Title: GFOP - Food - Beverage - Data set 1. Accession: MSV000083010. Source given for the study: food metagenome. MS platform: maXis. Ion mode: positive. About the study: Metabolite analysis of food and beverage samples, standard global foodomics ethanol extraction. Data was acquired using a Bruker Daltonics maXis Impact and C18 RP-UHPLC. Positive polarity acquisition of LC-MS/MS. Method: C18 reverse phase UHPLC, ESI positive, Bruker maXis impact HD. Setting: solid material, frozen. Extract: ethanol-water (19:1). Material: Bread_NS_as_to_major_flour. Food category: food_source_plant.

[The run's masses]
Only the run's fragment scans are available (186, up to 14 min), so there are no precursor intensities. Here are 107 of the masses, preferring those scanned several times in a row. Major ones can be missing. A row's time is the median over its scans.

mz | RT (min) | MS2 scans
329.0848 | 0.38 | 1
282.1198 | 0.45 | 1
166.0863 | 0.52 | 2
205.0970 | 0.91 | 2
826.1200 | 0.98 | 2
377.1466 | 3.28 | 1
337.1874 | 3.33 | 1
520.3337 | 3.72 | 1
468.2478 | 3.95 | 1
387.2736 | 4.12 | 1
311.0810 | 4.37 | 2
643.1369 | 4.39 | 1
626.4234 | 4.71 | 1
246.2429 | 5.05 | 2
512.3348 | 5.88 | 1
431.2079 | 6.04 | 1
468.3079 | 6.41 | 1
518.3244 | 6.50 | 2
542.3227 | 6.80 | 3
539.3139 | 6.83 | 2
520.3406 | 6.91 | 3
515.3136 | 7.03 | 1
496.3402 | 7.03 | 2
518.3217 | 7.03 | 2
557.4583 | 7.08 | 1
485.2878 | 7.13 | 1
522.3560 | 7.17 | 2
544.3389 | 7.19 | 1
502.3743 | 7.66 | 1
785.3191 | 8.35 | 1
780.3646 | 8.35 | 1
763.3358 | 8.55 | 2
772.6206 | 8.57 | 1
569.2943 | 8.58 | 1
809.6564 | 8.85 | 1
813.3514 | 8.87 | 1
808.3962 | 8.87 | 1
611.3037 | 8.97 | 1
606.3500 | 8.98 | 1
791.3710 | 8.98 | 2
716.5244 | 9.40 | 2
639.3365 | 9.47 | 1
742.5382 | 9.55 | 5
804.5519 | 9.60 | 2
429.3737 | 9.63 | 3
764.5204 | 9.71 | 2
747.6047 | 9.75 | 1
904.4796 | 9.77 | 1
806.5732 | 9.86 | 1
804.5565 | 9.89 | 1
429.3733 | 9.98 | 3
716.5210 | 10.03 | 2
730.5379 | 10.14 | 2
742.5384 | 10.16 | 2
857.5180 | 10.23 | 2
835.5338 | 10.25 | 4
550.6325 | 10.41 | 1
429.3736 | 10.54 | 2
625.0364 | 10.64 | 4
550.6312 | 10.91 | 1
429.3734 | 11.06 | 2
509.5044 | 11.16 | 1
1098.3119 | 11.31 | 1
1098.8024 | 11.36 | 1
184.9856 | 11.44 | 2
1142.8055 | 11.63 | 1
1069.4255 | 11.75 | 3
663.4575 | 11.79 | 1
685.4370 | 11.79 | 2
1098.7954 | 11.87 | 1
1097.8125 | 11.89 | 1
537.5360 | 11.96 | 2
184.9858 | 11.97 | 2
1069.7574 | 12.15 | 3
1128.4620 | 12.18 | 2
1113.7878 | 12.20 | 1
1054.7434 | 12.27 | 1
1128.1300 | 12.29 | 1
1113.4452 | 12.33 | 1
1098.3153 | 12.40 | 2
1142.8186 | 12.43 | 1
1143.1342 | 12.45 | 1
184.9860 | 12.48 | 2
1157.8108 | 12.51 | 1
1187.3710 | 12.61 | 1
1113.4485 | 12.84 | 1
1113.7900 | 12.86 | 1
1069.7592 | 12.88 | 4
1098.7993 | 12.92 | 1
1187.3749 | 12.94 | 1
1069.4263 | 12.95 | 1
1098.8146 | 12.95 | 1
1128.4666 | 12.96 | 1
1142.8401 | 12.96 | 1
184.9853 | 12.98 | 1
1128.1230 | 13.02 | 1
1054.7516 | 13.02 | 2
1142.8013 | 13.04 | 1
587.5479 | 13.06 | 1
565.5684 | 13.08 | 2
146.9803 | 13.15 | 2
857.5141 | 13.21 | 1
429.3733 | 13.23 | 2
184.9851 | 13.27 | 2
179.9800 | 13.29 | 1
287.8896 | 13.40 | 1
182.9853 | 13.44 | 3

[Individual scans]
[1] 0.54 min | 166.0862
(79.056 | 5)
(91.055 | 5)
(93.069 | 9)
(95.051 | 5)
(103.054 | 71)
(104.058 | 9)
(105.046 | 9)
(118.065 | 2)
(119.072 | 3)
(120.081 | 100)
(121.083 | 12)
C9H11NO2, seen as [M+H]+. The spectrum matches Phenylalanine, NC(Cc1ccccc1)C(=O)O (MSI level 2).
Peaks:
- 120.081 C8H10N+ phenylalanine immonium
- 118.065 C8H8N+ (loss of CH4O2)
- 103.054 C8H7+ (loss of CH5NO2)
- 93.069 C7H9+ (piece *Cc1ccccc1)
- 91.055 C7H7+ benzyl/tropylium

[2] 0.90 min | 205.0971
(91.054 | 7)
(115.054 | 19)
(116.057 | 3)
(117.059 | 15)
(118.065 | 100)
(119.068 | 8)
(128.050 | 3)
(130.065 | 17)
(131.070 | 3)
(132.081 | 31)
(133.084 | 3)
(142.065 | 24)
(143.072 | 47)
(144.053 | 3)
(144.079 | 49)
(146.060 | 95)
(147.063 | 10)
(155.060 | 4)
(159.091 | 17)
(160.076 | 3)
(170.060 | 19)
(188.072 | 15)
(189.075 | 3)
[M+H]+, C11H12N2O2, NC(Cc1c[nH]c2ccccc12)C(=O)O, Tryptophan [level 2].
Peaks:
- 170.060 C11H8NO+ (loss of H2O + NH3)
- 159.091 C10H11N2+ tryptophan immonium
- 146.060 C9H8NO+ (loss of C2H5NO)
- 143.072 C10H9N+•
- 142.065 C10H8N+ (loss of CH5NO2)
- 132.081 C9H10N+ (piece *Cc1c[nH]c2ccccc12)
- 130.065 C9H8N+ indolylmethyl (quinolinium)
- 118.065 C8H8N+ (piece *c1c[nH]c2ccccc12)
- 115.054 C9H7+ (loss of C2H6N2O2)
- 91.054 C7H7+

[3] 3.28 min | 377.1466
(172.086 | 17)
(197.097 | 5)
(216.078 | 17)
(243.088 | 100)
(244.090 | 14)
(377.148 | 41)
C17H20N4O6, seen as [M+H]+; assigned to Riboflavin, Cc1cc2nc3c(=O)[nH]c(=O)nc-3n(CC(O)C(O)C(O)CO)c2cc1C. Confidence 0.95. Likely class: Pteridines and derivatives.
Possible structures for C17H20N4O6 [M+H]+ (probability):
- Riboflavin, Cc1cc2nc3c(=O)[nH]c(=O)nc-3n(CC(O)C(O)C(O)CO)c2cc1C 95%
- other 5%
Peaks:
- 377.148 C17H21N4O6+ precursor
- 243.088 C12H11N4O2+ (piece *n1c2nc(=O)[nH]c(=O)c-2nc2cc(C)c(C)cc21)
- 216.078 C13H12O3+•
- 197.097 C14H13O+
- 172.086 C10H10N3+

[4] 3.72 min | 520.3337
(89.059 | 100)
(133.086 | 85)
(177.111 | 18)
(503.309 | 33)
C22H46O12, seen as [M+NH4]+; assigned to undecaethylene glycol, OCCOCCOCCOCCOCCOCCOCCOCCOCCOCCOCCO. Confidence 0.95. Likely class: Organooxygen compounds.
Possible structures for C22H46O12 [M+NH4]+ (probability):
- undecaethylene glycol, OCCOCCOCCOCCOCCOCCOCCOCCOCCOCCOCCO 95%
- other 5%
Peaks:
- 503.309 C22H47O12+ (loss of NH3)
- 177.111 C8H17O4+ (piece *CCOCCOCCOCCO)
- 133.086 C6H13O3+ (piece *CCOCCOCCO)
- 89.059 C4H9O2+ (piece *CCOCCO)

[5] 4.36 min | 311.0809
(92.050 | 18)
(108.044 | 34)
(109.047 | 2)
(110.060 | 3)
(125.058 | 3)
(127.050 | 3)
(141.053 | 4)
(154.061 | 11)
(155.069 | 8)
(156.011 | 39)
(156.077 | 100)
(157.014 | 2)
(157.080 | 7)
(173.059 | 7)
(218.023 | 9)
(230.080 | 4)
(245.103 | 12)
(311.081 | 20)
[M+H]+ of C12H14N4O4S, probably Sulfadimethoxine, COc1cc(NS(=O)(=O)c2ccc(N)cc2)nc(OC)n1. Confidence 0.79. Likely class: Benzene and substituted derivatives.
Possible structures for C12H14N4O4S [M+H]+ (probability):
- Sulfadimethoxine, COc1cc(NS(=O)(=O)c2ccc(N)cc2)nc(OC)n1 79%
- sulphamoprine, COc1cc(OC)nc(NS(=O)(=O)c2ccc(N)cc2)n1 9%
- Sulfadoxine, COc1ncnc(NS(=O)(=O)c2ccc(N)cc2)c1OC 5%
- other 7%
Peaks:
- 311.081 C12H15N4O4S+ precursor
- 245.103 C12H13N4O2+ (loss of H2O2S)
- 218.023 C6H8N3O4S+ (piece *S(=O)(=O)Nc1cc(OC)nc(OC)n1)
- 156.077 C6H10N3O2+ (piece *Nc1cc(OC)nc(OC)n1)
- 156.011 C6H6NO2S+ (piece *S(=O)(=O)c1ccc(N)cc1)
- 154.061 C6H8N3O2+ (piece *Nc1cc(OC)nc(OC)n1)
- 108.044 C6H6NO+
- 92.050 C6H6N+ (piece *c1ccc(N)cc1)

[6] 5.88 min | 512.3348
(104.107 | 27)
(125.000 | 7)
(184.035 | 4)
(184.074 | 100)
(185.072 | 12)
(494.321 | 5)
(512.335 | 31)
Tentatively the lipid LPC 16:0;O (C24H50NO8P, [M+H]+). Confidence 0.98.
Peaks:
- 512.335 C24H51NO8P+ precursor
- 184.074 C5H15NO4P+
- 125.000 C2H6O4P+
- 104.107 C5H14NO+

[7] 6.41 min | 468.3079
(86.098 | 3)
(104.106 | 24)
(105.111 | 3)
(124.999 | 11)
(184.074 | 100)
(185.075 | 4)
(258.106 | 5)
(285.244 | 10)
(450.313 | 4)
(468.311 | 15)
Fragments are those of a lysophosphatidylcholine. Mass fits LPC 14:0, C22H46NO7P, as [M+H]+.
Peaks:
- 468.311 C22H47NO7P+ precursor
- 184.074 C5H15NO4P+
- 104.106 C5H14NO+

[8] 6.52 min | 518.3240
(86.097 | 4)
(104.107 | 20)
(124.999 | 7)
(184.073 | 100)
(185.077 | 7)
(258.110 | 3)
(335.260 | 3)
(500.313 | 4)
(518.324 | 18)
Fragments are those of a lysophosphatidylcholine. Mass fits LPC 18:3, C26H48NO7P, as [M+H]+.
Peaks:
- 518.324 C26H49NO7P+ precursor
- 184.073 C5H15NO4P+
- 124.999 C2H6O4P+
- 104.107 C5H14NO+

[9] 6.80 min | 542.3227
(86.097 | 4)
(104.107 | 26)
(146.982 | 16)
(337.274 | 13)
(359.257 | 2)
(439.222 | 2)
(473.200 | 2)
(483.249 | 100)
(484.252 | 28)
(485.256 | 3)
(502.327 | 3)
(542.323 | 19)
Ion C26H50NNaO7P+, likely [M+Na]+ of C26H50NO7P; structure open. Confidence 0.99.
Peaks:
- 483.249 C23H41NaO7P+ (loss of C3H9N)
- 337.274 C21H37O3+
- 146.982 C2H5NaO4P+
- 104.107 C5H14NO+

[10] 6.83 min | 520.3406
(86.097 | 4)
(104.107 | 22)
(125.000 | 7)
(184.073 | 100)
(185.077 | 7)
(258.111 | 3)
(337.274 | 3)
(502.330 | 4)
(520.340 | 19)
Lipid: LPC 18:2 (C26H50NO7P, [M+H]+).
Peaks:
- 520.340 C26H51NO7P+ precursor
- 502.330 C26H49NO6P+ (loss of H2O)
- 184.073 C5H15NO4P+
- 125.000 C2H6O4P+
- 104.107 C5H14NO+

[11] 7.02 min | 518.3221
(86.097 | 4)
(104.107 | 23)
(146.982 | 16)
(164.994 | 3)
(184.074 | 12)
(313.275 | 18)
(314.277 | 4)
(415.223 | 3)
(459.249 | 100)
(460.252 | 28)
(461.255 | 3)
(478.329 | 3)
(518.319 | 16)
[M+Na]+ of C24H50NO7P. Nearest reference: LPC 16:0; the fit is partial. Branching and the place of the chain on the backbone are not determined.
Peaks:
- 518.319 C24H50NNaO7P+ precursor
- 459.249 C21H41NaO7P+ (loss of C3H9N)
- 415.223 C19H37NaO6P+
- 313.275 C19H37O3+
- 146.982 C2H5NaO4P+
- 104.107 C5H14NO+
- 86.097 C5H12N+

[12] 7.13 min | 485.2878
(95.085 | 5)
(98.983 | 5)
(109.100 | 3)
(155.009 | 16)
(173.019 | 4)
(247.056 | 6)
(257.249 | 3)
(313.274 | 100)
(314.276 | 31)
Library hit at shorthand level: LPG 16:0 | C22H45O9P | [M+H]+.
Peaks:
- 313.274 C19H37O3+
- 257.249 C16H33O2+

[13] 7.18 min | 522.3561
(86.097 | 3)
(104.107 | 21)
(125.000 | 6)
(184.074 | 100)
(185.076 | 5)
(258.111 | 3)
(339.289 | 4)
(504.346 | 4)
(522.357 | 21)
Level 3: LPC 18:1 | C26H52NO7P | [M+H]+.
Peaks:
- 522.357 C26H53NO7P+ precursor
- 504.346 C26H51NO6P+ (loss of H2O)
- 339.289 C21H39O3+
- 184.074 C5H15NO4P+
- 125.000 C2H6O4P+
- 104.107 C5H14NO+

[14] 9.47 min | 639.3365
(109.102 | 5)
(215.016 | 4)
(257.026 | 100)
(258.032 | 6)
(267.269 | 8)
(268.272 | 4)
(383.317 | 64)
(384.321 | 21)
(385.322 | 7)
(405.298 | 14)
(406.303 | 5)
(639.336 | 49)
Tentatively CCCCCCCCCCCCCCCCCC(=O)OCC(COC(=O)C(OC(C)=O)C(OC(C)=O)C(=O)O)OC(C)=O or a related isomer (C31H52O12, [M+Na]+). Confidence 0.63.
Peaks:
- 639.336 C31H52NaO12+ precursor
- 405.298 C23H42NaO4+
- 383.317 C23H43O4+
- 267.269 C18H35O+
- 257.026 C8H10NaO8+
- 215.016 C6H8NaO7+
- 109.102 C8H13+

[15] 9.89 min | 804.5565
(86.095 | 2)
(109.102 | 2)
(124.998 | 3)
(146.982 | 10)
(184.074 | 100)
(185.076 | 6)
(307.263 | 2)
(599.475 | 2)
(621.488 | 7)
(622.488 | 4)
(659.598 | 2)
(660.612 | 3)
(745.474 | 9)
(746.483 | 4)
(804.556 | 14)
Lipid PC 38:7 (C46H78NO8P, [M+H]+); chains and positions are not fixed. Confidence 0.94.
Peaks:
- 804.556 C46H79NO8P+ precursor
- 184.074 C5H15NO4P+

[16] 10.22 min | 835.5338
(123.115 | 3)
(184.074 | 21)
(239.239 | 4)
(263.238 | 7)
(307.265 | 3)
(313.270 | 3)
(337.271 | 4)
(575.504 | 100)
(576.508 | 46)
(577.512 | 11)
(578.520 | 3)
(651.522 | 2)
Lipid PI 34:2 (C43H79O13P, [M+H]+); chains and positions are not fixed. Another ion of the same compound would help confirm this. Confidence 0.92.
Peaks:
- 575.504 C37H67O4+
- 263.238 C18H31O+

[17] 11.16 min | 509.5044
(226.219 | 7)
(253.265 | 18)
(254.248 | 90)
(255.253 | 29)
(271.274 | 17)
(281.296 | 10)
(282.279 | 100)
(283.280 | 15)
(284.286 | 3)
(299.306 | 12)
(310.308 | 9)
Tentatively N-[2-(tetradecanoylamino)ethyl]hexadecanamide, CCCCCCCCCCCCCCCC(=O)NCCNC(=O)CCCCCCCCCCCCC or a related isomer (C32H64N2O2, [M+H]+). Confidence 0.50. Likely class: Fatty Acyls.
Peaks:
- 299.306 C18H39N2O+
- 282.279 C18H36NO+
- 281.296 C18H37N2+
- 271.274 C16H35N2O+
- 254.248 C16H32NO+
- 253.265 C16H33N2+

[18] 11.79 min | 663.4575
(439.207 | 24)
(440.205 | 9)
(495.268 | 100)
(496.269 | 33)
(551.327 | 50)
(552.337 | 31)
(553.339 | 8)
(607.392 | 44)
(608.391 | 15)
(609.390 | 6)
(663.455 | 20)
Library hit: Tris(2,4-di-tert-butylphenyl)phosphate; C42H63O4P; [M+H]+; CC(C)(C)c1cc(C(C)(C)C)ccc1OP(=O)(Oc1ccc(C(C)(C)C)cc1C(C)(C)C)Oc1ccc(C(C)(C)C)cc1C(C)(C)C.
Peaks:
- 663.455 C42H64O4P+ precursor
- 607.392 C38H56O4P+ (loss of C4H8)
- 552.337 C34H49O4P+•
- 551.327 C34H48O4P+
- 495.268 C30H40O4P+

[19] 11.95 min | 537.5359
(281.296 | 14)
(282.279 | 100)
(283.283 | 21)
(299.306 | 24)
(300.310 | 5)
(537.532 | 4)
Tentatively N-[2-(hexadecanoylamino)ethyl]hexadecanamide, CCCCCCCCCCCCCCCC(=O)NCCNC(=O)CCCCCCCCCCCCCCC or a related isomer (C34H68N2O2, [M+H]+). Confidence 0.68.
Peaks:
- 537.532 C34H69N2O2+ precursor
- 299.306 C18H39N2O+
- 282.279 C18H36NO+
- 281.296 C18H37N2+

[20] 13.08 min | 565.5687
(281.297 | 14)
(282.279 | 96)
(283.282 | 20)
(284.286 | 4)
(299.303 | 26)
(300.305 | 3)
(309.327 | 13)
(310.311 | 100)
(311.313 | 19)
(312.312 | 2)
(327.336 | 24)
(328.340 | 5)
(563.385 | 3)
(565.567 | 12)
Tentatively N-[2-(hexadecanoylamino)ethyl]octadecanamide, CCCCCCCCCCCCCCCCCC(=O)NCCNC(=O)CCCCCCCCCCCCCCC or a related isomer (C36H72N2O2, [M+H]+). Confidence 0.64.
Peaks:
- 565.567 C36H73N2O2+ precursor
- 327.336 C20H43N2O+
- 310.311 C20H40NO+
- 309.327 C20H41N2+
- 282.279 C18H36NO+

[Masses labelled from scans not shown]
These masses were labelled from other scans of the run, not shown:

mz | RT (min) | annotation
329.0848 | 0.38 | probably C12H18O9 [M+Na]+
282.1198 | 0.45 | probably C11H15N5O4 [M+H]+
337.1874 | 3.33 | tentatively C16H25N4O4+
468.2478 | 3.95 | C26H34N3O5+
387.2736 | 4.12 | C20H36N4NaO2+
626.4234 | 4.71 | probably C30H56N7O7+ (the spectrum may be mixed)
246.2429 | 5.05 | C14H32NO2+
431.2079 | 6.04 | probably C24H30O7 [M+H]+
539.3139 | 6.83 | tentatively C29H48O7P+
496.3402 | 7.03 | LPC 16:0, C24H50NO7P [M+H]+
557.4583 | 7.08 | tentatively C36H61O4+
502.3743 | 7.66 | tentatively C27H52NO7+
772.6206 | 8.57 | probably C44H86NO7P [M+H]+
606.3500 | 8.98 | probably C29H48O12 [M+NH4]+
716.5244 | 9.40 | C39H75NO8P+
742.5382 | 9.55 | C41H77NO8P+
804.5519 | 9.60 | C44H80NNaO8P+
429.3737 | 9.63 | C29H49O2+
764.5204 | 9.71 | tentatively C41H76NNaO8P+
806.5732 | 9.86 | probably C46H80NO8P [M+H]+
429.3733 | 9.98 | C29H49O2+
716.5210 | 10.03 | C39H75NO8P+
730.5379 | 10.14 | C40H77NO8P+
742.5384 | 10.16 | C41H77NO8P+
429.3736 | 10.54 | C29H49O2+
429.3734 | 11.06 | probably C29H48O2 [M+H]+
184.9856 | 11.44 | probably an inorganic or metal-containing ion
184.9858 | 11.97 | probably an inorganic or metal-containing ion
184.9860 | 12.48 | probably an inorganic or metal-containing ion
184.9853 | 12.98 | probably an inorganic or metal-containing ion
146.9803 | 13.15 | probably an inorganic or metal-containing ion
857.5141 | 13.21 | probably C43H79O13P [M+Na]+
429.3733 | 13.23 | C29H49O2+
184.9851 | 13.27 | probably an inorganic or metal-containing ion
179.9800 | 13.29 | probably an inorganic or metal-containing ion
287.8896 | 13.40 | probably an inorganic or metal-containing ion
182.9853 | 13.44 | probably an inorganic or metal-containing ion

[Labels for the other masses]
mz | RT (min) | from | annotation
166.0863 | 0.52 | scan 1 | putatively Phenylalanine, C9H11NO2 [M+H]+
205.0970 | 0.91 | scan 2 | putatively Tryptophan, C11H12N2O2 [M+H]+
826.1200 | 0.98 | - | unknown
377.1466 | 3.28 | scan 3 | Riboflavin, C17H20N4O6 [M+H]+
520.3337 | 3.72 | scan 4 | undecaethylene glycol, C22H46O12 [M+NH4]+, usually a lab contaminant
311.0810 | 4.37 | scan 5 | likely Sulfadimethoxine, C12H14N4O4S [M+H]+, often an added standard
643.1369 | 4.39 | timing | probably [2M+Na]+ of the molecule that gives 311.0810 (likely Sulfadimethoxine), often an added standard
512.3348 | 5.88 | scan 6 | tentatively LPC 16:0;O, C24H50NO8P [M+H]+
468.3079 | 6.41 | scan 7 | LPC 14:0, C22H46NO7P [M+H]+
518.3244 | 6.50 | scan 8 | LPC 18:3, C26H48NO7P [M+H]+
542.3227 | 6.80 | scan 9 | probably C26H50NO7P [M+Na]+
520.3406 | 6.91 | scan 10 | LPC 18:2, C26H50NO7P [M+H]+
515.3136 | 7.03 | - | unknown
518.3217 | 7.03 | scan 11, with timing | probably [M+Na]+ of the molecule that gives 496.3402 (LPC 16:0)
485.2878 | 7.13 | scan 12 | putatively LPG 16:0, C22H45O9P [M+H]+
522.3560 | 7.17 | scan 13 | LPC 18:1, C26H52NO7P [M+H]+
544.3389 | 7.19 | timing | probably [M+Na]+ of the molecule that gives 522.3560 (LPC 18:1)
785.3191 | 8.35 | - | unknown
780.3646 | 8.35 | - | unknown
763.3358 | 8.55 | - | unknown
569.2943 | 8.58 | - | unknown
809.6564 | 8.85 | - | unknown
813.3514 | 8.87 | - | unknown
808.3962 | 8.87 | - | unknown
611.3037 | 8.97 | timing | probably [M+Na]+ of the molecule that gives 606.3500 (C29H48O12)
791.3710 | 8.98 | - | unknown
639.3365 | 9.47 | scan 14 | tentatively CCCCCCCCCCCCCCCCCC(=O)OCC(COC(=O)C(OC(C)=O)C(OC(C)=O)C(=O)O)OC(C)=O or an isomer, C31H52O12 [M+Na]+
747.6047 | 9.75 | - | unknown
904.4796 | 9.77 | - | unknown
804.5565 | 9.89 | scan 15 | PC 38:7, C46H78NO8P [M+H]+
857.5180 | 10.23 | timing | probably [M+Na]+ of the molecule that gives 835.5338 (likely PI 34:2)
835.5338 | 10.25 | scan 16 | likely PI 34:2, C43H79O13P [M+H]+
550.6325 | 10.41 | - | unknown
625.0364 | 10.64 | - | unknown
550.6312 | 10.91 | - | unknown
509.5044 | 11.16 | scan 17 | tentatively N-[2-(tetradecanoylamino)ethyl]hexadecanamide or an isomer, C32H64N2O2 [M+H]+, usually a lab contaminant
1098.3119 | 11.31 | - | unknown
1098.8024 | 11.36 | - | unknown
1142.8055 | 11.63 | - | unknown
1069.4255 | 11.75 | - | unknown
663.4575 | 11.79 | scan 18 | putatively Tris(2,4-di-tert-butylphenyl)phosphate, C42H63O4P [M+H]+, usually a lab contaminant
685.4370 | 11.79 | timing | probably [M+Na]+ of the molecule that gives 663.4575 (putatively Tris(2,4-di-tert-butylphenyl)phosphate), usually a lab contaminant
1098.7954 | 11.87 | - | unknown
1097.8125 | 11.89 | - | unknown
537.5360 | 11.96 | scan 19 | tentatively N-[2-(hexadecanoylamino)ethyl]hexadecanamide or an isomer, C34H68N2O2 [M+H]+, usually a lab contaminant
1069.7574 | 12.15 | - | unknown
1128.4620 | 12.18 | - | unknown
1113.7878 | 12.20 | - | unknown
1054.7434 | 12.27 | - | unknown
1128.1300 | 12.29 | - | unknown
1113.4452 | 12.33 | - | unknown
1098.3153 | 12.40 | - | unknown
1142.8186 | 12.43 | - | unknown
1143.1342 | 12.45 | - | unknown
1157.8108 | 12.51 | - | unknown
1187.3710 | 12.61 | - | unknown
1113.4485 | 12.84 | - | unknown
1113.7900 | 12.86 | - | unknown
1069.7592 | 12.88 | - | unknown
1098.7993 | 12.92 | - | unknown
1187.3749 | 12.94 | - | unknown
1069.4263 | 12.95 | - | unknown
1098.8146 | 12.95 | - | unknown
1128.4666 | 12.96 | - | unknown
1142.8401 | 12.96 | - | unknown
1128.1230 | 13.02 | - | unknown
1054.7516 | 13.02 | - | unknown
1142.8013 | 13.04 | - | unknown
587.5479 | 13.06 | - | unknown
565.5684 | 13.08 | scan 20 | tentatively N-[2-(hexadecanoylamino)ethyl]octadecanamide or an isomer, C36H72N2O2 [M+H]+, usually a lab contaminant

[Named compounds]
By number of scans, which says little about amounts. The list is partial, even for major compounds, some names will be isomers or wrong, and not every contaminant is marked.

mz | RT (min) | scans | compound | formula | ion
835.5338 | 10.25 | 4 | likely PI 34:2 | C43H79O13P | [M+H]+
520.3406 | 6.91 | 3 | LPC 18:2 | C26H50NO7P | [M+H]+
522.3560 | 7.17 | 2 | LPC 18:1 | C26H52NO7P | [M+H]+
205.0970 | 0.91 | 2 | putatively Tryptophan | C11H12N2O2 | [M+H]+
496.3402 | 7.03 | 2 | LPC 16:0 | C24H50NO7P | [M+H]+
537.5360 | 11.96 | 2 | tentatively N-[2-(hexadecanoylamino)ethyl]hexadecanamide or an isomer, usually a lab contaminant | C34H68N2O2 | [M+H]+
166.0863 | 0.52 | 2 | putatively Phenylalanine | C9H11NO2 | [M+H]+
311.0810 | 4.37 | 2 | likely Sulfadimethoxine, often an added standard | C12H14N4O4S | [M+H]+
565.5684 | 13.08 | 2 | tentatively N-[2-(hexadecanoylamino)ethyl]octadecanamide or an isomer, usually a lab contaminant | C36H72N2O2 | [M+H]+
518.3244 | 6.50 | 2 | LPC 18:3 | C26H48NO7P | [M+H]+
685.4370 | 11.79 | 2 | putatively Tris(2,4-di-tert-butylphenyl)phosphate, usually a lab contaminant | C42H63O4P | probably [M+Na]+
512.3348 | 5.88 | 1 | tentatively LPC 16:0;O | C24H50NO8P | [M+H]+
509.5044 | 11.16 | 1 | tentatively N-[2-(tetradecanoylamino)ethyl]hexadecanamide or an isomer, usually a lab contaminant | C32H64N2O2 | [M+H]+
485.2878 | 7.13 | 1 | putatively LPG 16:0 | C22H45O9P | [M+H]+
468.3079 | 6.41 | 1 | LPC 14:0 | C22H46NO7P | [M+H]+
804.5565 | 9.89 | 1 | PC 38:7 | C46H78NO8P | [M+H]+
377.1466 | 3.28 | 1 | Riboflavin | C17H20N4O6 | [M+H]+
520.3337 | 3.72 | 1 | undecaethylene glycol, usually a lab contaminant | C22H46O12 | [M+NH4]+
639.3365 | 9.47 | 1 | tentatively CCCCCCCCCCCCCCCCCC(=O)OCC(COC(=O)C(OC(C)=O)C(OC(C)=O)C(=O)O)OC(C)=O or an isomer | C31H52O12 | [M+Na]+